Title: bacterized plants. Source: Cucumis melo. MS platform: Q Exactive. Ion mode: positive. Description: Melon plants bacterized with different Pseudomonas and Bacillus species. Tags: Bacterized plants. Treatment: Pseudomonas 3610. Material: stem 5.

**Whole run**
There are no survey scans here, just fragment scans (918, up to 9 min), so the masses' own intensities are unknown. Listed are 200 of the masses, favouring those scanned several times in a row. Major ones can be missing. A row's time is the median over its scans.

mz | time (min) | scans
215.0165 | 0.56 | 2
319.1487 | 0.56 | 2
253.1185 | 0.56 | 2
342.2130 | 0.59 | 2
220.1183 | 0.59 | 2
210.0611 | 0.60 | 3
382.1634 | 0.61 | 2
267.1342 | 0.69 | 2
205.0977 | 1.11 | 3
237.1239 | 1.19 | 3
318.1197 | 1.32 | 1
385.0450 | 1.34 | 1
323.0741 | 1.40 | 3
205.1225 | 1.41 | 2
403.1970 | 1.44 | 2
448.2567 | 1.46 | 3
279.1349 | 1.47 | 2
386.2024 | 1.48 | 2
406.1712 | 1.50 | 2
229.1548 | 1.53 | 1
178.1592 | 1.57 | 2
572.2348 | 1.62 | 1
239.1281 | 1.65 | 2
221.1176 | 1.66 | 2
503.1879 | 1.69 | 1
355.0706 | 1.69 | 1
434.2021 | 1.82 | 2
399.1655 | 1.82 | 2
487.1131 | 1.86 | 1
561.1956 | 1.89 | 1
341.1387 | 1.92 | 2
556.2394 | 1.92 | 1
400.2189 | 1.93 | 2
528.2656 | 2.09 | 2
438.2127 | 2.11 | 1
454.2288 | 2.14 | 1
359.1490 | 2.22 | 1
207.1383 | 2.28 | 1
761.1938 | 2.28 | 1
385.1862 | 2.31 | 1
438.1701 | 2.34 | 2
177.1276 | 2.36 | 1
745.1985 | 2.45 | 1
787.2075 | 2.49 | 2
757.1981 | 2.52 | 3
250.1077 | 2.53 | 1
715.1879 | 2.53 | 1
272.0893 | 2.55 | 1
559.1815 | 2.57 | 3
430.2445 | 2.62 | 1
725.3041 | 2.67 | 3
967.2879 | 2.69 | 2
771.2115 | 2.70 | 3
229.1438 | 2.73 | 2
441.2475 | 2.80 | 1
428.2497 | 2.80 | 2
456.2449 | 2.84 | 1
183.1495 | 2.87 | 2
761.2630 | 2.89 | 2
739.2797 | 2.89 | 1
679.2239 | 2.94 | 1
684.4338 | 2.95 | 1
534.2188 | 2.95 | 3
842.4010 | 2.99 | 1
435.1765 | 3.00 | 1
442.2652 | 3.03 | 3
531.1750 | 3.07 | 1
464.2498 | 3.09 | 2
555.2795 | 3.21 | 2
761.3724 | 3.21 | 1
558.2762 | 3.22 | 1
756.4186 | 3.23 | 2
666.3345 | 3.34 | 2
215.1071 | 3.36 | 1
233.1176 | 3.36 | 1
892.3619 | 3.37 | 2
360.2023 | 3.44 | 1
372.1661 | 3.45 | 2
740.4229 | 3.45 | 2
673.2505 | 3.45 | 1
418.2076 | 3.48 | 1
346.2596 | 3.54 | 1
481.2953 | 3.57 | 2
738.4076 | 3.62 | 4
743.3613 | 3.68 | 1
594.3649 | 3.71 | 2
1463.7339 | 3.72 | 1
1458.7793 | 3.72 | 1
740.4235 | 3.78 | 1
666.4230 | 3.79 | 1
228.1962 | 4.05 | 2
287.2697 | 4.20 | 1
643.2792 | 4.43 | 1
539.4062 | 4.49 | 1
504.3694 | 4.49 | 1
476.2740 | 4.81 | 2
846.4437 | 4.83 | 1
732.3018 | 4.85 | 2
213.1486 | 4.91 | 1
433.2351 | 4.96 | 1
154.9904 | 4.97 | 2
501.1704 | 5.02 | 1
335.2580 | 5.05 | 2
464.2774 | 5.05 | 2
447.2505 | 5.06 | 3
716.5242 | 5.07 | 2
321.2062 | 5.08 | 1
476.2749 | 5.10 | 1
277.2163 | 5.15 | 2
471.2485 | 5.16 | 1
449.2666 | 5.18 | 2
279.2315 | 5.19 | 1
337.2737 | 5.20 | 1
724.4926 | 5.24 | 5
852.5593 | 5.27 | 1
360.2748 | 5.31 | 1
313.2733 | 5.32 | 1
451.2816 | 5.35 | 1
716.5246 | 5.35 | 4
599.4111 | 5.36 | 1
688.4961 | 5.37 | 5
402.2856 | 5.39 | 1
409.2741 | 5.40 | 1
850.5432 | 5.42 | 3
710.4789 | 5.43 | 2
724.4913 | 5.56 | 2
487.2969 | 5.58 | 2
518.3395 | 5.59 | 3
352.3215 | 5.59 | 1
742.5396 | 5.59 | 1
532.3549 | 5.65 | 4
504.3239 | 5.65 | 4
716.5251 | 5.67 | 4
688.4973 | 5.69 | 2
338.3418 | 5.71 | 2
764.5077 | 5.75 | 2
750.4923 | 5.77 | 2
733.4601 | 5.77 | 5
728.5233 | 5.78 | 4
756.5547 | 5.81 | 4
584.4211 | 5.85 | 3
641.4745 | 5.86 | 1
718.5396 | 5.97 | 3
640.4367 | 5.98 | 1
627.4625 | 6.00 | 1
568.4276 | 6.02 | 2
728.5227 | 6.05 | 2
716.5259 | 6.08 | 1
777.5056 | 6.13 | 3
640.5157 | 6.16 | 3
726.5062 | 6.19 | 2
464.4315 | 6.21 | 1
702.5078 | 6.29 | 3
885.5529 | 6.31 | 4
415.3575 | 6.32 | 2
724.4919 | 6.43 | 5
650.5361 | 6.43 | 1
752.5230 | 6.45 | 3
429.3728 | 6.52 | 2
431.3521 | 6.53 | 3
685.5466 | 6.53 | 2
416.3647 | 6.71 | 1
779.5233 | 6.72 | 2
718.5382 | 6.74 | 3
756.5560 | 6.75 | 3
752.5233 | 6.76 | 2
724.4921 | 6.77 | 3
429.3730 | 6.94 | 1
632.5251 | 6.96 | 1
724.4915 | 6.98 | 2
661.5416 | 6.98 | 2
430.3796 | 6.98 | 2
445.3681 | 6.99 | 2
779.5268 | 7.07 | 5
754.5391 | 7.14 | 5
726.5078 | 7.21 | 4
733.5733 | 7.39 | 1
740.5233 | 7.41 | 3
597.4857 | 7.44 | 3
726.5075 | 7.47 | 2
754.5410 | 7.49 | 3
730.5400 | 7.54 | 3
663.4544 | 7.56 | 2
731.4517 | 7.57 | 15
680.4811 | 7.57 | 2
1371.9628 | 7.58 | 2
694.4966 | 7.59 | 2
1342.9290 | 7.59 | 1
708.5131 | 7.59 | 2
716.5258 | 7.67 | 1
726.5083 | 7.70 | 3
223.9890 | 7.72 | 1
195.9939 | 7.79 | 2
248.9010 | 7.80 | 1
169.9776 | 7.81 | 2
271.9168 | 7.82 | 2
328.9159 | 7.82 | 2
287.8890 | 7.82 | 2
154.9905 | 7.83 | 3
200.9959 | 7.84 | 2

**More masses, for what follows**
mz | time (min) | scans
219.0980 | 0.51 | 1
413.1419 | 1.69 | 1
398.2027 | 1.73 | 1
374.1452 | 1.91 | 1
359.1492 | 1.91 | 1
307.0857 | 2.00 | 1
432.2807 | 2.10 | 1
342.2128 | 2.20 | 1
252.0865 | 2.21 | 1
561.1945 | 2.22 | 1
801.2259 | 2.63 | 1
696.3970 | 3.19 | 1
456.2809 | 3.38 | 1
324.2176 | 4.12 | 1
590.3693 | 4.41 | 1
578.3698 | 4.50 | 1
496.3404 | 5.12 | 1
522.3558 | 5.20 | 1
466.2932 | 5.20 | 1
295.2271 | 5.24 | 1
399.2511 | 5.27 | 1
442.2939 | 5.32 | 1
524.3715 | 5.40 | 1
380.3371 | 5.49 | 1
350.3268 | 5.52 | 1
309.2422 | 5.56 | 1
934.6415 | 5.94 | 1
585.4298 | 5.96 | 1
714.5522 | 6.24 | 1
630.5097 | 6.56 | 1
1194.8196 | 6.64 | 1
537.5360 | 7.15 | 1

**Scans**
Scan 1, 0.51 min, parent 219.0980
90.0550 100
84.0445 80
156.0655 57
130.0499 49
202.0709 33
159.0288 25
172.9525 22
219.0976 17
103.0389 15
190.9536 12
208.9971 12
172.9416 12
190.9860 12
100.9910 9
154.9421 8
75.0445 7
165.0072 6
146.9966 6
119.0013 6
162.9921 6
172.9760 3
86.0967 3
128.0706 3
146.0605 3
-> Formula C8H14N2O5, ion [M+H]+. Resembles Gamma-Glutamylalanine (CC(NC(=O)CCC(N)C(=O)O)C(=O)O) but not peak for peak; possibly an isomer. Belongs to Organic acids and derivatives > Carboxylic acids and derivatives.
Assigned peaks: 219.0976 = precursor | 202.0709 = C8H12NO5+ | 156.0655 = C7H10NO3+ | 130.0499 = C5H8NO3+ | 128.0706 = C6H10NO2+ | 90.0550 = C3H8NO2+ | 84.0445 = C4H6NO+

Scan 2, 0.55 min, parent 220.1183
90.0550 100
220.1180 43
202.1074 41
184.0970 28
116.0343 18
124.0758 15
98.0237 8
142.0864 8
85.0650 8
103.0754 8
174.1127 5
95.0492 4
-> Putatively pantothenic acid (C9H17NO5, [M+H]+): CC(C)(CO)C(O)C(=O)NCCC(=O)O. Compound class: Organic oxygen compounds > Organooxygen compounds.
Assigned peaks: 220.1180 = precursor | 202.1074 = C9H16NO4+ | 184.0970 = C9H14NO3+ | 174.1127 = C8H16NO3+ | 142.0864 = C7H12NO2+ | 124.0758 = C7H10NO+ | 116.0343 = C4H6NO3+ | 103.0754 = C5H11O2+ | 98.0237 = C4H4NO2+ | 95.0492 = C6H7O+ | 90.0550 = C3H8NO2+ | 85.0650 = C5H9O+

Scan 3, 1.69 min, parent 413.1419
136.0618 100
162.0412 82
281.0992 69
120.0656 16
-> N6-Threonylcarbamoyladenosine, C15H20N6O8, [M+H]+, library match (level 2). SMILES CC(O)C(NC(=O)Nc1ncnc2c1ncn2C1OC(CO)C(O)C1O)C(=O)O. Belongs to Nucleosides, nucleotides, and analogues > Purine nucleosides.
Assigned peaks: 281.0992 = C10H13N6O4+ | 162.0412 = C6H4N5O+ | 136.0618 = C5H6N5+ protonated adenine | 120.0656 = C4H10NO3+

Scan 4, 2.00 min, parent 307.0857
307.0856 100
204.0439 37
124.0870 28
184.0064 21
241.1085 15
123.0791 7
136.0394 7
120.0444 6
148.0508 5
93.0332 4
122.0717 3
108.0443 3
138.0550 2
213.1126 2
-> [M+H]+ of C13H14N4O3S, probably Cc1cc(C)nc(NS(=O)(=O)c2ccc(NC=O)cc2)n1. Estimated probability 0.73. Class: Benzene and substituted derivatives.
Chance of each structure for C13H14N4O3S [M+H]+: Cc1cc(C)nc(NS(=O)(=O)c2ccc(NC=O)cc2)n1 (73%) | other (27%)
Assigned peaks: 307.0856 = precursor | 241.1085 = C13H13N4O+ | 213.1126 = C12H13N4+ | 204.0439 = C6H10N3O3S+ | 184.0064 = C7H6NO3S+ | 148.0508 = C7H6N3O+ | 138.0550 = C7H8NO2+ | 136.0394 = C7H6NO2+ | 124.0870 = C6H10N3+ | 123.0791 = C6H9N3+• | 122.0717 = C6H8N3+ | 120.0444 = C7H6NO+ | 108.0443 = C6H6NO+ | 93.0332 = C6H5O+

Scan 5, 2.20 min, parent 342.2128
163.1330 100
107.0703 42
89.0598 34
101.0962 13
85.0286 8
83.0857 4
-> [M+NH4]+ of C14H28O8; probably CCCCOCCOCCOC1OC(CO)C(O)C(O)C1O or a near isomer. Estimated probability 0.74. Class: Organooxygen compounds.
Assigned peaks: 163.1330 = C8H19O3+ | 107.0703 = C4H11O3+ | 101.0962 = C6H13O+ | 89.0598 = C4H9O2+ | 85.0286 = C4H5O2+

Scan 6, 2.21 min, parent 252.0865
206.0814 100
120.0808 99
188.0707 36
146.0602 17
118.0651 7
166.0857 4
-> [M+H]+ of C12H13NO5, probably n-carboxyacetyl-d-phenylalanine, O=C(O)CC(=O)NC(Cc1ccccc1)C(=O)O. Estimated probability 0.75. Class: Carboxylic acids and derivatives.
Chance of each structure for C12H13NO5 [M+H]+: n-carboxyacetyl-d-phenylalanine, O=C(O)CC(=O)NC(Cc1ccccc1)C(=O)O (75%) | other (25%)
Assigned peaks: 206.0814 = C11H12NO3+ | 188.0707 = C11H10NO2+ | 146.0602 = C9H8NO+ | 120.0808 = C8H10N+ phenylalanine immonium | 118.0651 = C8H8N+

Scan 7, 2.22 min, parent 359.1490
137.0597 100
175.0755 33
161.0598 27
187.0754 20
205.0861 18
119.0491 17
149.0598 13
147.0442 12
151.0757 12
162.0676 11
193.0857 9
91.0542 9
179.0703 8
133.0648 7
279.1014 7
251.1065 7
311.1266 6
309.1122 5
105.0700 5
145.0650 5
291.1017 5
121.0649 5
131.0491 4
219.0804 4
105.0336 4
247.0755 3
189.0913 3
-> Tentatively COc1cc(C(O)C(CO)Oc2ccc(C=CCO)cc2OC)ccc1O (C20H24O7, [M+H-H2O]+). Estimated probability 0.59.
Chance of each structure for C20H24O7 [M+H-H2O]+: COc1cc(C(O)C(CO)Oc2ccc(C=CCO)cc2OC)ccc1O (59%) | other (41%)
Assigned peaks: 309.1122 = C19H17O4+ | 291.1017 = C19H15O3+ | 279.1014 = C18H15O3+ | 251.1065 = C17H15O2+ | 205.0861 = C12H13O3+ | 193.0857 = C11H13O3+ | 187.0754 = C12H11O2+ | 179.0703 = C10H11O3+ | 175.0755 = C11H11O2+ | 162.0676 = C10H10O2+• | 161.0598 = C10H9O2+ | 151.0757 = C9H11O2+ | 149.0598 = C9H9O2+ | 147.0442 = C9H7O2+ | 145.0650 = C10H9O+ | 137.0597 = C8H9O2+ | 133.0648 = C9H9O+ | 121.0649 = C8H9O+ | 119.0491 = C8H7O+ | 105.0700 = C8H9+ | 91.0542 = C7H7+

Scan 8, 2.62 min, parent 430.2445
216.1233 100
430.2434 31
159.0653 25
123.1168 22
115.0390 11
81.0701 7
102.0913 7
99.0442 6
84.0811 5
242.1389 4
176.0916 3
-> [M+H]+ of C21H35NO8, probably COC(=O)CCC(=O)OCCN1C(C)(C)CC(OC(=O)CCC(=O)OC)CC1(C)C. Estimated probability 0.78. Class: Carboxylic acids and derivatives.
Chance of each structure for C21H35NO8 [M+H]+: COC(=O)CCC(=O)OCCN1C(C)(C)CC(OC(=O)CCC(=O)OC)CC1(C)C (78%) | other (22%)
Assigned peaks: 430.2434 = precursor | 216.1233 = C10H18NO4+ | 159.0653 = C7H11O4+ | 123.1168 = C9H15+ | 115.0390 = C5H7O3+ | 102.0913 = C5H12NO+ | 99.0442 = C5H7O2+ | 84.0811 = C5H10N+ tetrahydropyridinium (piperidine type) | 81.0701 = C6H9+

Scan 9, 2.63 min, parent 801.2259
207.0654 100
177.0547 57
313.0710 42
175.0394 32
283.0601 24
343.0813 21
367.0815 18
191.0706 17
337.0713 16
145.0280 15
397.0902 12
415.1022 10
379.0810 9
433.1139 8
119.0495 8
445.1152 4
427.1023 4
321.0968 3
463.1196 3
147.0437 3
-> Tentatively 6'''-O-Sinapoylsaponarin, COc1cc(C=CC(=O)OCC2OC(Oc3cc4oc(-c5ccc(O)cc5)cc(=O)c4c(O)c3C3OC(CO)C(O)C(O)C3O)C(O)C(O)C2O)cc(OC)c1O or a related isomer (C38H40O19, [M+H]+). Estimated probability 0.52. Class: Flavonoids.
Chance of each structure for C38H40O19 [M+H]+: 6'''-O-Sinapoylsaponarin, COc1cc(C=CC(=O)OCC2OC(Oc3cc4oc(-c5ccc(O)cc5)cc(=O)c4c(O)c3C3OC(CO)C(O)C(O)C3O)C(O)C(O)C2O)cc(OC)c1O (15%) | 2''-O-(6-sinapoylglucosyl)isovitexin, COc1cc(C=CC(=O)OCC2OC(OC3C(c4c(O)cc5oc(-c6ccc(O)cc6)cc(=O)c5c4O)OC(CO)C(O)C3O)C(O)C(O)C2O)cc(OC)c1O (9%) | other (76%)
Assigned peaks: 433.1139 = C21H21O10+ | 415.1022 = C21H19O9+ | 379.0810 = C21H15O7+ | 367.0815 = C20H15O7+ | 343.0813 = C18H15O7+ | 337.0713 = C19H13O6+ | 313.0710 = C17H13O6+ | 283.0601 = C16H11O5+ | 207.0654 = C11H11O4+ | 191.0706 = C11H11O3+ | 177.0547 = C10H9O3+ | 175.0394 = C10H7O3+ | 145.0280 = C9H5O2+ | 119.0495 = C8H7O+

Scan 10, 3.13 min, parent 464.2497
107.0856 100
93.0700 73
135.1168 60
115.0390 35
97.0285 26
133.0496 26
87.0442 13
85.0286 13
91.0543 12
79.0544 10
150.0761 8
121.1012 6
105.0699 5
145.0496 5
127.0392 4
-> [M+NH4]+ of C21H34O10; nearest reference CC1(C)C2CC=C(COC3OC(COC4OCC(O)(CO)C4O)C(O)C(O)C3O)C1C2, or a close isomer. Compound class: Lipids and lipid-like molecules > Prenol lipids.
Assigned peaks: 150.0761 = C5H12NO4+ | 145.0496 = C6H9O4+ | 135.1168 = C10H15+ | 133.0496 = C5H9O4+ | 127.0392 = C6H7O3+ | 115.0390 = C5H7O3+ | 107.0856 = C8H11+ | 105.0699 = C8H9+ | 97.0285 = C5H5O2+ | 93.0700 = C7H9+ | 91.0543 = C7H7+ | 87.0442 = C4H7O2+ | 85.0286 = C4H5O2+ | 79.0544 = C6H7+

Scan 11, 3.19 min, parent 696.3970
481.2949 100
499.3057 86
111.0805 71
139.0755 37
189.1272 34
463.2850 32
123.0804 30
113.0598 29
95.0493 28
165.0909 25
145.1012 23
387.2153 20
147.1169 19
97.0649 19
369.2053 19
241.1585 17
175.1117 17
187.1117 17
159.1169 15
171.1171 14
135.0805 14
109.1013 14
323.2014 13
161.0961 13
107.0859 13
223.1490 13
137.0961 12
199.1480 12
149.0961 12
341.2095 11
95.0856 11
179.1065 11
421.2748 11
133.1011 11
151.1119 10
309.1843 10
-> Level 3: C36H54O12 | [M+NH4]+ | arvenin III or isomer | CC(C)(O)C=CC(=O)C(C)(O)C1C(O)CC2(C)C3CC=C4C(CC(OC5OC(CO)C(O)C(O)C5O)C(=O)C4(C)C)C3(C)C(=O)CC12C. Compound class: Lipids and lipid-like molecules > Steroids and steroid derivatives.
Assigned peaks: 499.3057 = C30H43O6+ | 387.2153 = C23H31O5+ | 369.2053 = C23H29O4+ | 241.1585 = C17H21O+ | 223.1490 = C17H19+ | 199.1480 = C15H19+ | 189.1272 = C13H17O+ | 187.1117 = C13H15O+ | 175.1117 = C12H15O+ | 171.1171 = C13H15+ | 161.0961 = C11H13O+ | 159.1169 = C12H15+ | 149.0961 = C10H13O+ | 147.1169 = C11H15+ | 145.1012 = C11H13+ | 139.0755 = C8H11O2+ | 137.0961 = C9H13O+ | 135.0805 = C9H11O+ | 133.1011 = C10H13+ | 123.0804 = C8H11O+ | 113.0598 = C6H9O2+ | 111.0805 = C7H11O+ | 109.1013 = C8H13+ | 107.0859 = C8H11+ | 97.0649 = C6H9O+ | 95.0856 = C7H11+ | 95.0493 = C6H7O+

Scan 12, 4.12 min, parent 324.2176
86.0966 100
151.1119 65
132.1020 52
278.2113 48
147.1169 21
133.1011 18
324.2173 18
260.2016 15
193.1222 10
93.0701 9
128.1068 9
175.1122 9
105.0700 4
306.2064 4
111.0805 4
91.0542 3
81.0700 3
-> C18H29NO4, seen as [M+H]+. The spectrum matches JA-L-Ile, C1(=O)CCC(CC(=O)NC(C(=O)O)C(C)CC)C1CC=CCC (MSI level 2). Stereochemistry is not determined. Compound class: Organic acids and derivatives / Carboxylic acids and derivatives.
Assigned peaks: 324.2173 = precursor | 306.2064 = C18H28NO3+ | 278.2113 = C17H28NO2+ | 260.2016 = C17H26NO+ | 193.1222 = C12H17O2+ | 175.1122 = C12H15O+ | 151.1119 = C10H15O+ | 147.1169 = C11H15+ | 133.1011 = C10H13+ | 132.1020 = C6H14NO2+ | 128.1068 = C7H14NO+ | 105.0700 = C8H9+ | 93.0701 = C7H9+ | 91.0542 = C7H7+ | 86.0966 = C5H12N+ | 81.0700 = C6H9+

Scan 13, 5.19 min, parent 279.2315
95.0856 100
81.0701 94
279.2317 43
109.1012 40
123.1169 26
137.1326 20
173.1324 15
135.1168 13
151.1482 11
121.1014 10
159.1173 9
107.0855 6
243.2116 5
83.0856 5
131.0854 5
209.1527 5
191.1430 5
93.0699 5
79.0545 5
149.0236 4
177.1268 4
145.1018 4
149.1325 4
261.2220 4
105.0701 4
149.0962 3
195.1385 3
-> [M+H]+ of FA 18:3, C18H30O2; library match, given at the level the spectrum supports. Double-bond position and branching are not determined. (fatty acid).
Assigned peaks: 279.2317 = precursor | 261.2220 = C18H29O+ | 243.2116 = C18H27+ | 195.1385 = C12H19O2+ | 191.1430 = C13H19O+ | 177.1268 = C12H17O+ | 151.1482 = C11H19+ | 149.1325 = C11H17+ | 149.0962 = C10H13O+ | 145.1018 = C11H13+ | 137.1326 = C10H17+ | 135.1168 = C10H15+ | 131.0854 = C10H11+ | 123.1169 = C9H15+ | 121.1014 = C9H13+ | 109.1012 = C8H13+ | 107.0855 = C8H11+ | 105.0701 = C8H9+ | 95.0856 = C7H11+ | 93.0699 = C7H9+ | 83.0856 = C6H11+ | 81.0701 = C6H9+ | 79.0545 = C6H7+

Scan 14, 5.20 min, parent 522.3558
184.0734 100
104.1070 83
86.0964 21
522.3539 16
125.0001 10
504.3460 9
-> Fragments are those of a lysophosphatidylcholine. Mass fits LPC 18:1, C26H52NO7P, as [M+H]+. Double-bond position and branching are not determined.
Assigned peaks: 522.3539 = precursor | 504.3460 = C26H51NO6P+ | 184.0734 = C5H15NO4P+ | 125.0001 = C2H6O4P+ | 104.1070 = C5H14NO+ | 86.0964 = C5H12N+

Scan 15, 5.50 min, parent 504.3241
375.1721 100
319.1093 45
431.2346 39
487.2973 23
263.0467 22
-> Tentatively CC(C)(C)c1cc2c(c(C(C)(C)C)c1)OP(=O)(O)Oc1c(cc(C(C)(C)C)cc1C(C)(C)C)C2 (C29H43O4P, [M+NH4]+). Estimated probability 0.63.
Chance of each structure for C29H43O4P [M+NH4]+: CC(C)(C)c1cc2c(c(C(C)(C)C)c1)OP(=O)(O)Oc1c(cc(C(C)(C)C)cc1C(C)(C)C)C2 (63%) | other (37%)
Assigned peaks: 487.2973 = C29H44O4P+ | 431.2346 = C25H36O4P+ | 375.1721 = C21H28O4P+ | 319.1093 = C17H20O4P+ | 263.0467 = C13H12O4P+

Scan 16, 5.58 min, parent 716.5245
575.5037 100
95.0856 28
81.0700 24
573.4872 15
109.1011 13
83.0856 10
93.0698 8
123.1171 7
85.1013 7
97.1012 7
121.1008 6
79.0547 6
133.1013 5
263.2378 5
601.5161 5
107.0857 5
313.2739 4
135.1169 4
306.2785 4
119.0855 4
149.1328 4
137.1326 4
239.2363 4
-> Level 3: PE 34:2 | C39H74NO8P | [M+H]+.
Assigned peaks: 575.5037 = C37H67O4+ | 573.4872 = C37H65O4+ | 313.2739 = C19H37O3+ | 263.2378 = C18H31O+ | 133.1013 = C10H13+ | 123.1171 = C9H15+ | 121.1008 = C9H13+ | 109.1011 = C8H13+ | 107.0857 = C8H11+ | 97.1012 = C7H13+ | 95.0856 = C7H11+ | 93.0698 = C7H9+ | 85.1013 = C6H13+ | 83.0856 = C6H11+ | 81.0700 = C6H9+ | 79.0547 = C6H7+

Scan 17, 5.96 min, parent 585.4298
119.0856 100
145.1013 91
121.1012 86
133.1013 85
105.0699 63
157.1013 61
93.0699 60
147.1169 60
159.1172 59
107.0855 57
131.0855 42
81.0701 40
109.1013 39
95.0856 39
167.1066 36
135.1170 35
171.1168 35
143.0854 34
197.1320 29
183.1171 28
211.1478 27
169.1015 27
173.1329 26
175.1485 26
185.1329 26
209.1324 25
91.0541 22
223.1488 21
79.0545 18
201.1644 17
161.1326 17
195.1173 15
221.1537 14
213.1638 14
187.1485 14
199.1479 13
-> [M+H]+ of C40H56O3. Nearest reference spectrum Antheraxanthin, CC(C=CC=C(C)C=CC1=C(C)CC(O)CC1(C)C)=CC=CC=C(C)C=CC=C(C)C=CC12OC1(C)CC(O)CC2(C)C; the fit is partial, so an isomer is as likely. Belongs to Lipids and lipid-like molecules / Prenol lipids.
Assigned peaks: 223.1488 = C17H19+ | 221.1537 = C14H21O2+ | 211.1478 = C16H19+ | 209.1324 = C16H17+ | 201.1644 = C15H21+ | 199.1479 = C15H19+ | 197.1320 = C15H17+ | 195.1173 = C15H15+ | 187.1485 = C14H19+ | 185.1329 = C14H17+ | 183.1171 = C14H15+ | 175.1485 = C13H19+ | 173.1329 = C13H17+ | 171.1168 = C13H15+ | 169.1015 = C13H13+ | 161.1326 = C12H17+ | 159.1172 = C12H15+ | 157.1013 = C12H13+ | 147.1169 = C11H15+ | 145.1013 = C11H13+ | 143.0854 = C11H11+ | 135.1170 = C10H15+ | 133.1013 = C10H13+ | 131.0855 = C10H11+ | 121.1012 = C9H13+ | 119.0856 = C9H11+ | 109.1013 = C8H13+ | 107.0855 = C8H11+ | 105.0699 = C8H9+ | 95.0856 = C7H11+ | 93.0699 = C7H9+

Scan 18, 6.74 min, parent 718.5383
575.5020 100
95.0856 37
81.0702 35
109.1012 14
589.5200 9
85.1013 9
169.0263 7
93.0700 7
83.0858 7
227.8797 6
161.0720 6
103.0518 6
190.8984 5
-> Tentatively 1-palmitoyl-2-linoleoyl-glycero-3-phosphoethanol, CCCCCC=CCC=CCCCCCCCC(=O)OC(COC(=O)CCCCCCCCCCCCCCC)COP(=O)(O)OCC or a related isomer (C39H73O8P, [M+NH4]+). Estimated probability 0.64. Class: Glycerophospholipids.
Assigned peaks: 589.5200 = C38H69O4+ | 575.5020 = C37H67O4+ | 169.0263 = C4H10O5P+ | 109.1012 = C8H13+ | 95.0856 = C7H11+ | 93.0700 = C7H9+ | 85.1013 = C6H13+ | 83.0858 = C6H11+ | 81.0702 = C6H9+

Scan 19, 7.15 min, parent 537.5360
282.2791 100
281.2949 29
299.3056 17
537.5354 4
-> [M+H]+ of C34H68N2O2; probably N-[2-(hexadecanoylamino)ethyl]hexadecanamide, CCCCCCCCCCCCCCCC(=O)NCCNC(=O)CCCCCCCCCCCCCCC or a near isomer. Estimated probability 0.73. Class: Fatty Acyls.
Assigned peaks: 537.5354 = precursor | 299.3056 = C18H39N2O+ | 282.2791 = C18H36NO+ | 281.2949 = C18H37N2+

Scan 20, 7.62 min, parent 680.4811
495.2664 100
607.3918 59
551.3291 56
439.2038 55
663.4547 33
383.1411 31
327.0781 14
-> [M+NH4]+ of C42H63O4P, probably Tris(2,4-di-tert-butylphenyl)phosphate, CC(C)(C)c1ccc(OP(=O)(Oc2ccc(C(C)(C)C)cc2C(C)(C)C)Oc2ccc(C(C)(C)C)cc2C(C)(C)C)c(C(C)(C)C)c1. Estimated probability 0.84. Class: Organic phosphoric acids and derivatives.
Chance of each structure for C42H63O4P [M+NH4]+: Tris(2,4-di-tert-butylphenyl)phosphate, CC(C)(C)c1ccc(OP(=O)(Oc2ccc(C(C)(C)C)cc2C(C)(C)C)Oc2ccc(C(C)(C)C)cc2C(C)(C)C)c(C(C)(C)C)c1 (84%) | other (16%)
Assigned peaks: 663.4547 = C42H64O4P+ | 607.3918 = C38H56O4P+ | 551.3291 = C34H48O4P+ | 495.2664 = C30H40O4P+ | 439.2038 = C26H32O4P+ | 383.1411 = C22H24O4P+ | 327.0781 = C18H16O4P+

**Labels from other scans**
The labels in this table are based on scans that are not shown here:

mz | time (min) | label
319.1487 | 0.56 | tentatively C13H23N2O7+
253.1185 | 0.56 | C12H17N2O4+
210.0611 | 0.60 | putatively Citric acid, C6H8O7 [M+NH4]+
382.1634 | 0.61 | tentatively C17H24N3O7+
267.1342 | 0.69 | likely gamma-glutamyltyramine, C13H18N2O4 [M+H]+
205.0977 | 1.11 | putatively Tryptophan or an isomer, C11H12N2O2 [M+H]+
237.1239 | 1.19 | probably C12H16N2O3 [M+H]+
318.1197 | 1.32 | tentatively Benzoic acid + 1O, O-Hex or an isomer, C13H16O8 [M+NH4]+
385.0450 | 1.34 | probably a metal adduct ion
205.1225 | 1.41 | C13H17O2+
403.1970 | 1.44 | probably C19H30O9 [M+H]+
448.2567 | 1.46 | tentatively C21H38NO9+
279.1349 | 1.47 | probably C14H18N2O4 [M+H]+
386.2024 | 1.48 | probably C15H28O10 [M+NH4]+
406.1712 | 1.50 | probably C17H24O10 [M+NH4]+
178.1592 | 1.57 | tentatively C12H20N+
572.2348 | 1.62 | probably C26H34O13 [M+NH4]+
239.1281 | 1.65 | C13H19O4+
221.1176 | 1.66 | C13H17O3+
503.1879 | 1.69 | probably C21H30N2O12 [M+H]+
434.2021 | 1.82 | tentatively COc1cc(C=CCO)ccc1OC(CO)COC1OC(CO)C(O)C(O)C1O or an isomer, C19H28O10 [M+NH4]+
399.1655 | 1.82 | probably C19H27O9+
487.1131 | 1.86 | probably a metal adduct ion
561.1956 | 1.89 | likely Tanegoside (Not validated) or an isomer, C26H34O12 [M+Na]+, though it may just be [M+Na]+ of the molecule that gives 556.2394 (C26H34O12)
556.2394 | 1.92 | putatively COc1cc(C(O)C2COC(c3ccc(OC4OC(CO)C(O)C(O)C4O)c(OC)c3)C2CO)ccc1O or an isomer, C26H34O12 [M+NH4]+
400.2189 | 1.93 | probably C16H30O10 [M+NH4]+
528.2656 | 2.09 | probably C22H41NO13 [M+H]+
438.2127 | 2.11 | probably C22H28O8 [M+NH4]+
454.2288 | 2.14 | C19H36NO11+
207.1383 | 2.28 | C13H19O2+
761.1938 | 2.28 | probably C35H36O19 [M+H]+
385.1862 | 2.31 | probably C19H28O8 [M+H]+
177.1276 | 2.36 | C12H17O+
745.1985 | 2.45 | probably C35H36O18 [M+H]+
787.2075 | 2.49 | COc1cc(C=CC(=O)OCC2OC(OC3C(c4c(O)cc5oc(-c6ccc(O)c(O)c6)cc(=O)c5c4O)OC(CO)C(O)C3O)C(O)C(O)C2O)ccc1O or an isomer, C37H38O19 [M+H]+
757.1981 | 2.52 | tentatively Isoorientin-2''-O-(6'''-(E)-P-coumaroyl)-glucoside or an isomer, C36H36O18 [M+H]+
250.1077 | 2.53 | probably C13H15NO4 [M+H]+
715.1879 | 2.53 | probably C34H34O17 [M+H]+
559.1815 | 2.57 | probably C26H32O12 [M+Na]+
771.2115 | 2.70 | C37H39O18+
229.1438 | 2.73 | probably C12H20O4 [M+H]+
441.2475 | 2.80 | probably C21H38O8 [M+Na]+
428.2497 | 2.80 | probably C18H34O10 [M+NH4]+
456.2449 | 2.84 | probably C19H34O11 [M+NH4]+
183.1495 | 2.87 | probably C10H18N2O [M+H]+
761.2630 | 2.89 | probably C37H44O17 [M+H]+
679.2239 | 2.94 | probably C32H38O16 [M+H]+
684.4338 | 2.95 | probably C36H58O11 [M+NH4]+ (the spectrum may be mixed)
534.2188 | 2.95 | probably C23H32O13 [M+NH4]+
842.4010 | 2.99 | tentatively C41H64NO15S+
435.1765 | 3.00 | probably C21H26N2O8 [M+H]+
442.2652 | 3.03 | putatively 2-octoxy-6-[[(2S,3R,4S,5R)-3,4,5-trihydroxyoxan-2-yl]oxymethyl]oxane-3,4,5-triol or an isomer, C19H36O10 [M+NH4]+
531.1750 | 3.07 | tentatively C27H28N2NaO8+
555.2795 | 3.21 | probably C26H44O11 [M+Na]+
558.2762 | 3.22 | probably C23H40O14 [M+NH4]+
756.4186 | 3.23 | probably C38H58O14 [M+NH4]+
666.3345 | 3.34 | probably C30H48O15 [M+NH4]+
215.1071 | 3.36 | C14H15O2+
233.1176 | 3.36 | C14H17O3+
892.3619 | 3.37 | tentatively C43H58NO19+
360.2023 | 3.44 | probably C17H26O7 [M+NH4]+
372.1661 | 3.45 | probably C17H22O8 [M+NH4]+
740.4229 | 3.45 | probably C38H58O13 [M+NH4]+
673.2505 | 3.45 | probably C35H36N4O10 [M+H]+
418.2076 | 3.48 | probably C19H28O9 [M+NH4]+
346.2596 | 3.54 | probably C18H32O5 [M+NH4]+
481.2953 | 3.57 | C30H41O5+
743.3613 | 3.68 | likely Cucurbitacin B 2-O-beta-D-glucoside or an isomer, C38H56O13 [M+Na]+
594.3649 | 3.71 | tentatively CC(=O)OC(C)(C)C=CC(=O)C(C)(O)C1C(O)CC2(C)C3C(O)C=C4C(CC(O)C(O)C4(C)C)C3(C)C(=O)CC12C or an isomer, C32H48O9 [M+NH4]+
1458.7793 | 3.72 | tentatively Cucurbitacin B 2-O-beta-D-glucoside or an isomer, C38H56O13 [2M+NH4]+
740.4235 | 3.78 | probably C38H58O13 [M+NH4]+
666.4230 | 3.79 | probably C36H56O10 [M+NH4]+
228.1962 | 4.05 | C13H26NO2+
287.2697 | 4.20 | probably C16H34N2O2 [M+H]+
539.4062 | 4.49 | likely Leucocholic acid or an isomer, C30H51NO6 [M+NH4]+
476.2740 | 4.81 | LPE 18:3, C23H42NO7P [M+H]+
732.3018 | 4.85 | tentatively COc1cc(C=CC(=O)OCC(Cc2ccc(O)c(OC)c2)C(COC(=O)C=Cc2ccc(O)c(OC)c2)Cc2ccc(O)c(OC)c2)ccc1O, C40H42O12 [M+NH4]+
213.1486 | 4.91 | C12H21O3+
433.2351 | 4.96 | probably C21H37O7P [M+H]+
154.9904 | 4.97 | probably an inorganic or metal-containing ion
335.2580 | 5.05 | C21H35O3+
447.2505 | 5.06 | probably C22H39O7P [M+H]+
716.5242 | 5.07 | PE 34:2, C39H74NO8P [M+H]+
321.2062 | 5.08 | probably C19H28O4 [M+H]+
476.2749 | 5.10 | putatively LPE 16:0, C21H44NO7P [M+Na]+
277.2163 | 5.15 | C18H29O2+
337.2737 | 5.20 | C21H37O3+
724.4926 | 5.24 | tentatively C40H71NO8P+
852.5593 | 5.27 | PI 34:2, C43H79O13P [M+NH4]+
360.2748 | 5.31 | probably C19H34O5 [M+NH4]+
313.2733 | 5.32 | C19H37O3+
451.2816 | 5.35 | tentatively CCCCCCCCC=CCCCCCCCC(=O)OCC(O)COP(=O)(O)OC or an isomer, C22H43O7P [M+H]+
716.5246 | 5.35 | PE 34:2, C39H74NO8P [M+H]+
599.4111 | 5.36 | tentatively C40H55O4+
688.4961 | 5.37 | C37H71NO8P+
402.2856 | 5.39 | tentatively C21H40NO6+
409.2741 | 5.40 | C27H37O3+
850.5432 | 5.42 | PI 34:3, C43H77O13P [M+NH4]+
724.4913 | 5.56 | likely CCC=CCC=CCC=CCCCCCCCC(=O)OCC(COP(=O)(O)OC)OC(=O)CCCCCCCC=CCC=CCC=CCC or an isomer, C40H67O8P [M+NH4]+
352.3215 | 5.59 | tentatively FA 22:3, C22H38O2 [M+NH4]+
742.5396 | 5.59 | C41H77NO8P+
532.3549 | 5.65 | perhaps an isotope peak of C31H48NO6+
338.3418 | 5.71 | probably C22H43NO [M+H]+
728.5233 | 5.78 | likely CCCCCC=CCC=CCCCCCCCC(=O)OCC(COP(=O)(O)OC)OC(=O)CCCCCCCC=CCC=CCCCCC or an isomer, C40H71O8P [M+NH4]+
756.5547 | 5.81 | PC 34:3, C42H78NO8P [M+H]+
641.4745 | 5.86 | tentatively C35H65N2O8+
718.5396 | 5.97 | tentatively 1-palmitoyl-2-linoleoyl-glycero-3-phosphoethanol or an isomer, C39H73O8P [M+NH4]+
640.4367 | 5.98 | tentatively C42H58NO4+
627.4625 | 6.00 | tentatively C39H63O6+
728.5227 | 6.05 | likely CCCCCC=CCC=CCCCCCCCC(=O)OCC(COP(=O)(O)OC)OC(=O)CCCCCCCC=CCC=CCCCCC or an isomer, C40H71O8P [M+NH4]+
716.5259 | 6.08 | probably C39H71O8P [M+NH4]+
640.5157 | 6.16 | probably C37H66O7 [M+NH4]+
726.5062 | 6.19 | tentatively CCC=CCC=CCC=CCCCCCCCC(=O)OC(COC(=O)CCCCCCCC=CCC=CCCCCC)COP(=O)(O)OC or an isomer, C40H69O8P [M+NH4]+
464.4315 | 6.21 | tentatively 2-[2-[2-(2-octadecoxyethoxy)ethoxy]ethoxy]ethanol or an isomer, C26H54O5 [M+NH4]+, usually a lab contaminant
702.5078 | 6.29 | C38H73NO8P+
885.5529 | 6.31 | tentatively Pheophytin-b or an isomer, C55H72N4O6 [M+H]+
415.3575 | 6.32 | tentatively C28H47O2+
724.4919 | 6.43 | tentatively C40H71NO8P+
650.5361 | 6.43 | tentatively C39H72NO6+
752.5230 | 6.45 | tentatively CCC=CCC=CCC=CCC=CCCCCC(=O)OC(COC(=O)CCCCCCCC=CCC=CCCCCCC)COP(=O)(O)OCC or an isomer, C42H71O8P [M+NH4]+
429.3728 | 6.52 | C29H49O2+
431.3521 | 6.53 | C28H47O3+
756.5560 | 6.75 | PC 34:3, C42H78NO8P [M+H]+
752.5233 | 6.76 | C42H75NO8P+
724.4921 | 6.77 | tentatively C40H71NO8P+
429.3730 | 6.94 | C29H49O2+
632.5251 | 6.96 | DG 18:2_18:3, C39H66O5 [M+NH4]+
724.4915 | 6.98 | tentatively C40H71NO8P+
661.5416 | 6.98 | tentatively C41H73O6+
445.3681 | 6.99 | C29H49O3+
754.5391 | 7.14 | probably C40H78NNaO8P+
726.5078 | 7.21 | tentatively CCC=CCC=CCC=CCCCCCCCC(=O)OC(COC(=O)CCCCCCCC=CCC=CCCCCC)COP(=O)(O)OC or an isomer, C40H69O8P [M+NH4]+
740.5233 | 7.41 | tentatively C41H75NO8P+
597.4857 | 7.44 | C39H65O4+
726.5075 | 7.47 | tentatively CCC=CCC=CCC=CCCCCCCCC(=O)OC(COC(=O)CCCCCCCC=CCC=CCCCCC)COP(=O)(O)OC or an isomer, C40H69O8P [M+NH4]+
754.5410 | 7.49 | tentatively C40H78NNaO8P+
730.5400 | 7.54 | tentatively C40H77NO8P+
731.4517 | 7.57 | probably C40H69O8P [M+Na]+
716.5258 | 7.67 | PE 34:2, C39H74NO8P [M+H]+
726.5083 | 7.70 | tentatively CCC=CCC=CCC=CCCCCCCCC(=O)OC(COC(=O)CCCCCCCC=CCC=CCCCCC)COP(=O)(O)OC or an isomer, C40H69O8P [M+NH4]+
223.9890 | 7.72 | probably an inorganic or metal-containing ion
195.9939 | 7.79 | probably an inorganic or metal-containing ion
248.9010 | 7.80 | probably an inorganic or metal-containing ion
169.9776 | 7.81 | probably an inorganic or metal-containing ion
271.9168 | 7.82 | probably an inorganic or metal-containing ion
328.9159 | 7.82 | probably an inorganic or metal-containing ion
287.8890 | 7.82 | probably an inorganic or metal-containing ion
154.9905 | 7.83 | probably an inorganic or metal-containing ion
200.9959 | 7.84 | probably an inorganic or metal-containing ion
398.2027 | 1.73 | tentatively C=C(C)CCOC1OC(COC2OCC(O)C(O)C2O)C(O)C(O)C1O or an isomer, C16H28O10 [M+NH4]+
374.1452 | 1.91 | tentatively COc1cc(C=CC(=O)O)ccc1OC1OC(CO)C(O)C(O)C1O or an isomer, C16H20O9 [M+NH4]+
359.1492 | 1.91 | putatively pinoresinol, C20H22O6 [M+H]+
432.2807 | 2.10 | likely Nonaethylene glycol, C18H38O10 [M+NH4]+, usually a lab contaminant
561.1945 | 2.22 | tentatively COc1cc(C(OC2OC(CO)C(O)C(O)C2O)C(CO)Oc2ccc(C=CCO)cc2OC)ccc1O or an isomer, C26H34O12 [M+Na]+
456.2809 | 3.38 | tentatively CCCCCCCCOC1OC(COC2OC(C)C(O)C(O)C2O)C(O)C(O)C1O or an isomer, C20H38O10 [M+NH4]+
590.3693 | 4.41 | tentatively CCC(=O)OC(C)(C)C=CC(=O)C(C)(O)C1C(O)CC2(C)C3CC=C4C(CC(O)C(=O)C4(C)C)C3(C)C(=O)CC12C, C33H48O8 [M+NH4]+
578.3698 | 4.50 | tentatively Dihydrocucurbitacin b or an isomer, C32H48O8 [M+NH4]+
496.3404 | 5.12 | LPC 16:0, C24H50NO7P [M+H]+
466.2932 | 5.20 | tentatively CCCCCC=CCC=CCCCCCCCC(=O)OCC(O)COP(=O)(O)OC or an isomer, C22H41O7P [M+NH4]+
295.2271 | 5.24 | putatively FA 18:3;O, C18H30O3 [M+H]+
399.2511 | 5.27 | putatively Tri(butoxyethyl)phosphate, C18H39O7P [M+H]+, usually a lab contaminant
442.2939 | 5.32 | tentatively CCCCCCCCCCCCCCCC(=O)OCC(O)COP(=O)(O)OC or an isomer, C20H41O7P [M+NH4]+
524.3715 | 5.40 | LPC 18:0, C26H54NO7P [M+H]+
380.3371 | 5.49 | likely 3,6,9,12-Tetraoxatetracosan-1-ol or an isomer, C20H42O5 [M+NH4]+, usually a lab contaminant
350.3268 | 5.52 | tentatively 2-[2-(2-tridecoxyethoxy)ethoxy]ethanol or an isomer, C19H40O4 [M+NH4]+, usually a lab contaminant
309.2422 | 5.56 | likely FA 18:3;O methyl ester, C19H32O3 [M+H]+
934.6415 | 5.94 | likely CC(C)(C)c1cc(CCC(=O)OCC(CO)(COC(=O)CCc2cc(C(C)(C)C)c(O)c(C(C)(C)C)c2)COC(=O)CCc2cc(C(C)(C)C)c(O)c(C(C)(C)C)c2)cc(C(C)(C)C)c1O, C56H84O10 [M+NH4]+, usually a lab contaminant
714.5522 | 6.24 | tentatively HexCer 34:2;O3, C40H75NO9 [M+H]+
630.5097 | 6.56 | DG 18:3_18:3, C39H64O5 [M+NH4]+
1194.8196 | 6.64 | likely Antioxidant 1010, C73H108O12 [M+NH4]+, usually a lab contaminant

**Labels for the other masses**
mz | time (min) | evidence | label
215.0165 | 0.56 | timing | probably [M+Na]+ of the molecule that gives 210.0611 (putatively Citric acid)
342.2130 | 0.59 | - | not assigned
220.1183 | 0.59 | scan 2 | putatively pantothenic acid, C9H17NO5 [M+H]+
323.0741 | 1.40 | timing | probably [M+Na]+ of the molecule that gives 318.1197 (tentatively Benzoic acid + 1O, O-Hex or an isomer)
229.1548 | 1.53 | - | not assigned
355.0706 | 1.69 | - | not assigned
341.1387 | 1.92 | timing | probably [M+H-H2O]+ of the molecule that gives 359.1492 (putatively pinoresinol)
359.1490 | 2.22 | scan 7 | tentatively COc1cc(C(O)C(CO)Oc2ccc(C=CCO)cc2OC)ccc1O, C20H24O7 [M+H-H2O]+
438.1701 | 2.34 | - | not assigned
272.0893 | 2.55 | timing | probably [M+Na]+ of the molecule that gives 250.1077 (C13H15NO4)
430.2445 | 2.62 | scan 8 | likely COC(=O)CCC(=O)OCCN1C(C)(C)CC(OC(=O)CCC(=O)OC)CC1(C)C, C21H35NO8 [M+H]+, usually a lab contaminant
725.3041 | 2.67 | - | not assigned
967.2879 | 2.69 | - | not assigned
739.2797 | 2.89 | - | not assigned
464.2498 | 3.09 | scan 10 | tentatively CC1(C)C2CC=C(COC3OC(COC4OCC(O)(CO)C4O)C(O)C(O)C3O)C1C2 or an isomer, C21H34O10 [M+NH4]+
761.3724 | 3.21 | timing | probably [M+Na]+ of the molecule that gives 756.4186 (C38H58O14)
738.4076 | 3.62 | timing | probably [M+NH4]+ of the molecule that gives 743.3613 (likely Cucurbitacin B 2-O-beta-D-glucoside or an isomer)
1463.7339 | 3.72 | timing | probably [2M+Na]+ of the molecule that gives 743.3613 (likely Cucurbitacin B 2-O-beta-D-glucoside or an isomer)
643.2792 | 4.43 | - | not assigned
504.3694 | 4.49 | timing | probably [M+H-H2O]+ of the molecule that gives 539.4062 (likely Leucocholic acid or an isomer)
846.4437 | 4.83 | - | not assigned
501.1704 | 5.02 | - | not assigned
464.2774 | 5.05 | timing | probably [M+NH4]+ of the molecule that gives 447.2505 (C22H39O7P)
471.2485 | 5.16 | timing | probably [M+Na]+ of the molecule that gives 466.2932 (tentatively CCCCCC=CCC=CCCCCCCCC(=O)OCC(O)COP(=O)(O)OC or an isomer)
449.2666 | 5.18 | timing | probably [M+H]+ of the molecule that gives 466.2932 (tentatively CCCCCC=CCC=CCCCCCCCC(=O)OCC(O)COP(=O)(O)OC or an isomer)
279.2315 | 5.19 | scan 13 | putatively FA 18:3, C18H30O2 [M+H]+
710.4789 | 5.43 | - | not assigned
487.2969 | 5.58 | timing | probably [M+H]+ of the molecule that gives 504.3239 (C29H43O4P), usually a lab contaminant
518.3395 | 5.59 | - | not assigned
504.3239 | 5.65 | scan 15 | tentatively CC(C)(C)c1cc2c(c(C(C)(C)C)c1)OP(=O)(O)Oc1c(cc(C(C)(C)C)cc1C(C)(C)C)C2, C29H43O4P [M+NH4]+, usually a lab contaminant
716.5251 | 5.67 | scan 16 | PE 34:2, C39H74NO8P [M+H]+
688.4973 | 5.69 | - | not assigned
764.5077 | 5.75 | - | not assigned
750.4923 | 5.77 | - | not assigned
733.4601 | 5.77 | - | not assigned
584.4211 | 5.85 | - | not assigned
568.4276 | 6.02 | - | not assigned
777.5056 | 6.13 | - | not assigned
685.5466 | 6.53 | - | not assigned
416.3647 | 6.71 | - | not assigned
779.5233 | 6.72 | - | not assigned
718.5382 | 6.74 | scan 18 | tentatively 1-palmitoyl-2-linoleoyl-glycero-3-phosphoethanol or an isomer, C39H73O8P [M+NH4]+
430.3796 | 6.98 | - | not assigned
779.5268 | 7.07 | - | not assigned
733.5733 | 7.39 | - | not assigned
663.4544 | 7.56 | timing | probably [M+H]+ of the molecule that gives 680.4811 (likely Tris(2,4-di-tert-butylphenyl)phosphate), usually a lab contaminant
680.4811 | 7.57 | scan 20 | likely Tris(2,4-di-tert-butylphenyl)phosphate, C42H63O4P [M+NH4]+, usually a lab contaminant
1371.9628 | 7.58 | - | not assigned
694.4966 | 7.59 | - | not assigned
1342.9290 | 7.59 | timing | probably [2M+NH4]+ of the molecule that gives 680.4811 (likely Tris(2,4-di-tert-butylphenyl)phosphate), usually a lab contaminant
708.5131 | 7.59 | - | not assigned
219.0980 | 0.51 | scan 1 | tentatively Gamma-Glutamylalanine or an isomer, C8H14N2O5 [M+H]+
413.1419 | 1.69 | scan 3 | putatively N6-Threonylcarbamoyladenosine, C15H20N6O8 [M+H]+
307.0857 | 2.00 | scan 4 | likely Cc1cc(C)nc(NS(=O)(=O)c2ccc(NC=O)cc2)n1, C13H14N4O3S [M+H]+
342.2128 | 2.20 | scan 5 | likely CCCCOCCOCCOC1OC(CO)C(O)C(O)C1O or an isomer, C14H28O8 [M+NH4]+, usually a lab contaminant
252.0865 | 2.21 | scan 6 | likely n-carboxyacetyl-d-phenylalanine, C12H13NO5 [M+H]+
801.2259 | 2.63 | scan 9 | tentatively 6'''-O-Sinapoylsaponarin or an isomer, C38H40O19 [M+H]+
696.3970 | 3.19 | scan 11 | tentatively arvenin III or an isomer, C36H54O12 [M+NH4]+
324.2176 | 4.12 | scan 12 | putatively JA-L-Ile or an isomer, C18H29NO4 [M+H]+
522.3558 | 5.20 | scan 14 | LPC 18:1, C26H52NO7P [M+H]+
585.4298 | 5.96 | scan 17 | tentatively Antheraxanthin or an isomer, C40H56O3 [M+H]+
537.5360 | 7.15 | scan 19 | likely N-[2-(hexadecanoylamino)ethyl]hexadecanamide or an isomer, C34H68N2O2 [M+H]+, usually a lab contaminant

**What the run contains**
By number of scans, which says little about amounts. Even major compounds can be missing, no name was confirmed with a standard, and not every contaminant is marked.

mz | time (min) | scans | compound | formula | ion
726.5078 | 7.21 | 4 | tentatively CCC=CCC=CCC=CCCCCCCCC(=O)OC(COC(=O)CCCCCCCC=CCC=CCCCCC)COP(=O)(O)OC or an isomer | C40H69O8P | [M+NH4]+
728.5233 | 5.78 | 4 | likely CCCCCC=CCC=CCCCCCCCC(=O)OCC(COP(=O)(O)OC)OC(=O)CCCCCCCC=CCC=CCCCCC or an isomer | C40H71O8P | [M+NH4]+
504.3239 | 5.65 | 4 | tentatively CC(C)(C)c1cc2c(c(C(C)(C)C)c1)OP(=O)(O)Oc1c(cc(C(C)(C)C)cc1C(C)(C)C)C2, usually a lab contaminant | C29H43O4P | [M+NH4]+
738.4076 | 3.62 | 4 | likely Cucurbitacin B 2-O-beta-D-glucoside or an isomer | C38H56O13 | probably [M+NH4]+
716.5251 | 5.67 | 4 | PE 34:2 | C39H74NO8P | [M+H]+
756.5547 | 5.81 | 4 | PC 34:3 | C42H78NO8P | [M+H]+
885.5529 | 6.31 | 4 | tentatively Pheophytin-b or an isomer | C55H72N4O6 | [M+H]+
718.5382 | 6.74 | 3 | tentatively 1-palmitoyl-2-linoleoyl-glycero-3-phosphoethanol or an isomer | C39H73O8P | [M+NH4]+
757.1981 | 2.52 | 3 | tentatively Isoorientin-2''-O-(6'''-(E)-P-coumaroyl)-glucoside or an isomer | C36H36O18 | [M+H]+
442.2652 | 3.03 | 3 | putatively 2-octoxy-6-[[(2S,3R,4S,5R)-3,4,5-trihydroxyoxan-2-yl]oxymethyl]oxane-3,4,5-triol or an isomer | C19H36O10 | [M+NH4]+
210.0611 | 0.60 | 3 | putatively Citric acid | C6H8O7 | [M+NH4]+
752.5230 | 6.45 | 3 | tentatively CCC=CCC=CCC=CCC=CCCCCC(=O)OC(COC(=O)CCCCCCCC=CCC=CCCCCCC)COP(=O)(O)OCC or an isomer | C42H71O8P | [M+NH4]+
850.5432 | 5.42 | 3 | PI 34:3 | C43H77O13P | [M+NH4]+
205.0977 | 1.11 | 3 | putatively Tryptophan or an isomer | C11H12N2O2 | [M+H]+
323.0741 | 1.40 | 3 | tentatively Benzoic acid + 1O, O-Hex or an isomer | C13H16O8 | probably [M+Na]+
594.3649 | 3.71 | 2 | tentatively CC(=O)OC(C)(C)C=CC(=O)C(C)(O)C1C(O)CC2(C)C3C(O)C=C4C(CC(O)C(O)C4(C)C)C3(C)C(=O)CC12C or an isomer | C32H48O9 | [M+NH4]+
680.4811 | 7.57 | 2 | likely Tris(2,4-di-tert-butylphenyl)phosphate, usually a lab contaminant | C42H63O4P | [M+NH4]+
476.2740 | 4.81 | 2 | LPE 18:3 | C23H42NO7P | [M+H]+
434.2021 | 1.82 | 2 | tentatively COc1cc(C=CCO)ccc1OC(CO)COC1OC(CO)C(O)C(O)C1O or an isomer | C19H28O10 | [M+NH4]+
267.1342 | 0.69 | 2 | likely gamma-glutamyltyramine | C13H18N2O4 | [M+H]+
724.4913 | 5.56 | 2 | likely CCC=CCC=CCC=CCCCCCCCC(=O)OCC(COP(=O)(O)OC)OC(=O)CCCCCCCC=CCC=CCC=CCC or an isomer | C40H67O8P | [M+NH4]+
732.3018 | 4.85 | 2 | tentatively COc1cc(C=CC(=O)OCC(Cc2ccc(O)c(OC)c2)C(COC(=O)C=Cc2ccc(O)c(OC)c2)Cc2ccc(O)c(OC)c2)ccc1O | C40H42O12 | [M+NH4]+
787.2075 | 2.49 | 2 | COc1cc(C=CC(=O)OCC2OC(OC3C(c4c(O)cc5oc(-c6ccc(O)c(O)c6)cc(=O)c5c4O)OC(CO)C(O)C3O)C(O)C(O)C2O)ccc1O or an isomer | C37H38O19 | [M+H]+
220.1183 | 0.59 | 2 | putatively pantothenic acid | C9H17NO5 | [M+H]+
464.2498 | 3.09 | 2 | tentatively CC1(C)C2CC=C(COC3OC(COC4OCC(O)(CO)C4O)C(O)C(O)C3O)C1C2 or an isomer | C21H34O10 | [M+NH4]+
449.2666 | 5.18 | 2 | tentatively CCCCCC=CCC=CCCCCCCCC(=O)OCC(O)COP(=O)(O)OC or an isomer | C22H41O7P | probably [M+H]+
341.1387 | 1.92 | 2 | putatively pinoresinol | C20H22O6 | probably [M+H-H2O]+
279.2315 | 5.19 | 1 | putatively FA 18:3 | C18H30O2 | [M+H]+
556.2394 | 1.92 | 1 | putatively COc1cc(C(O)C2COC(c3ccc(OC4OC(CO)C(O)C(O)C4O)c(OC)c3)C2CO)ccc1O or an isomer | C26H34O12 | [M+NH4]+
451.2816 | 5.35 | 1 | tentatively CCCCCCCCC=CCCCCCCCC(=O)OCC(O)COP(=O)(O)OC or an isomer | C22H43O7P | [M+H]+
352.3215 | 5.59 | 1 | tentatively FA 22:3 | C22H38O2 | [M+NH4]+
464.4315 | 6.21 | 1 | tentatively 2-[2-[2-(2-octadecoxyethoxy)ethoxy]ethoxy]ethanol or an isomer, usually a lab contaminant | C26H54O5 | [M+NH4]+
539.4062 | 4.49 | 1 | likely Leucocholic acid or an isomer | C30H51NO6 | [M+NH4]+
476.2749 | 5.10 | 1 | putatively LPE 16:0 | C21H44NO7P | [M+Na]+
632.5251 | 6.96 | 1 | DG 18:2_18:3 | C39H66O5 | [M+NH4]+
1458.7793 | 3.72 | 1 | tentatively Cucurbitacin B 2-O-beta-D-glucoside or an isomer | C38H56O13 | [2M+NH4]+
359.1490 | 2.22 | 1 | tentatively COc1cc(C(O)C(CO)Oc2ccc(C=CCO)cc2OC)ccc1O | C20H24O7 | [M+H-H2O]+
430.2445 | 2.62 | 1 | likely COC(=O)CCC(=O)OCCN1C(C)(C)CC(OC(=O)CCC(=O)OC)CC1(C)C, usually a lab contaminant | C21H35NO8 | [M+H]+
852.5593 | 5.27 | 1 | PI 34:2 | C43H79O13P | [M+NH4]+
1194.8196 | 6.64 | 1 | likely Antioxidant 1010, usually a lab contaminant | C73H108O12 | [M+NH4]+
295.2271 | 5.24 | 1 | putatively FA 18:3;O | C18H30O3 | [M+H]+
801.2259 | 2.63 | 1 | tentatively 6'''-O-Sinapoylsaponarin or an isomer | C38H40O19 | [M+H]+
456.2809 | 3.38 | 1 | tentatively CCCCCCCCOC1OC(COC2OC(C)C(O)C(O)C2O)C(O)C(O)C1O or an isomer | C20H38O10 | [M+NH4]+
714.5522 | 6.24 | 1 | tentatively HexCer 34:2;O3 | C40H75NO9 | [M+H]+
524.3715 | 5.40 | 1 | LPC 18:0 | C26H54NO7P | [M+H]+
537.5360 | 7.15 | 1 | likely N-[2-(hexadecanoylamino)ethyl]hexadecanamide or an isomer, usually a lab contaminant | C34H68N2O2 | [M+H]+
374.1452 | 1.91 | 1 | tentatively COc1cc(C=CC(=O)O)ccc1OC1OC(CO)C(O)C(O)C1O or an isomer | C16H20O9 | [M+NH4]+
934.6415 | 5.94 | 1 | likely CC(C)(C)c1cc(CCC(=O)OCC(CO)(COC(=O)CCc2cc(C(C)(C)C)c(O)c(C(C)(C)C)c2)COC(=O)CCc2cc(C(C)(C)C)c(O)c(C(C)(C)C)c2)cc(C(C)(C)C)c1O, usually a lab contaminant | C56H84O10 | [M+NH4]+
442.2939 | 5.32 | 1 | tentatively CCCCCCCCCCCCCCCC(=O)OCC(O)COP(=O)(O)OC or an isomer | C20H41O7P | [M+NH4]+
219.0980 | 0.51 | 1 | tentatively Gamma-Glutamylalanine or an isomer | C8H14N2O5 | [M+H]+
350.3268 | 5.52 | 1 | tentatively 2-[2-(2-tridecoxyethoxy)ethoxy]ethanol or an isomer, usually a lab contaminant | C19H40O4 | [M+NH4]+
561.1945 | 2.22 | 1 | tentatively COc1cc(C(OC2OC(CO)C(O)C(O)C2O)C(CO)Oc2ccc(C=CCO)cc2OC)ccc1O or an isomer | C26H34O12 | [M+Na]+
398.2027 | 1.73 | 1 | tentatively C=C(C)CCOC1OC(COC2OCC(O)C(O)C2O)C(O)C(O)C1O or an isomer | C16H28O10 | [M+NH4]+
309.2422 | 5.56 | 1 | likely FA 18:3;O methyl ester | C19H32O3 | [M+H]+
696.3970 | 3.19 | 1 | tentatively arvenin III or an isomer | C36H54O12 | [M+NH4]+
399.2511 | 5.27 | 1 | putatively Tri(butoxyethyl)phosphate, usually a lab contaminant | C18H39O7P | [M+H]+
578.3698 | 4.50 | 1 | tentatively Dihydrocucurbitacin b or an isomer | C32H48O8 | [M+NH4]+
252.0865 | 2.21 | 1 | likely n-carboxyacetyl-d-phenylalanine | C12H13NO5 | [M+H]+
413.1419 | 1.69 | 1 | putatively N6-Threonylcarbamoyladenosine | C15H20N6O8 | [M+H]+
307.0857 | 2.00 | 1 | likely Cc1cc(C)nc(NS(=O)(=O)c2ccc(NC=O)cc2)n1 | C13H14N4O3S | [M+H]+
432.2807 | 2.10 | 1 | likely Nonaethylene glycol, usually a lab contaminant | C18H38O10 | [M+NH4]+
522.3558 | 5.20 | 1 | LPC 18:1 | C26H52NO7P | [M+H]+
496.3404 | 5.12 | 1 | LPC 16:0 | C24H50NO7P | [M+H]+
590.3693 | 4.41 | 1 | tentatively CCC(=O)OC(C)(C)C=CC(=O)C(C)(O)C1C(O)CC2(C)C3CC=C4C(CC(O)C(=O)C4(C)C)C3(C)C(=O)CC12C | C33H48O8 | [M+NH4]+
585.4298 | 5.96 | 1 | tentatively Antheraxanthin or an isomer | C40H56O3 | [M+H]+
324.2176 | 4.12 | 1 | putatively JA-L-Ile or an isomer | C18H29NO4 | [M+H]+
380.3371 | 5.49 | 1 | likely 3,6,9,12-Tetraoxatetracosan-1-ol or an isomer, usually a lab contaminant | C20H42O5 | [M+NH4]+
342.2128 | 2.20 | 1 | likely CCCCOCCOCCOC1OC(CO)C(O)C(O)C1O or an isomer, usually a lab contaminant | C14H28O8 | [M+NH4]+
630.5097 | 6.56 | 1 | DG 18:3_18:3 | C39H64O5 | [M+NH4]+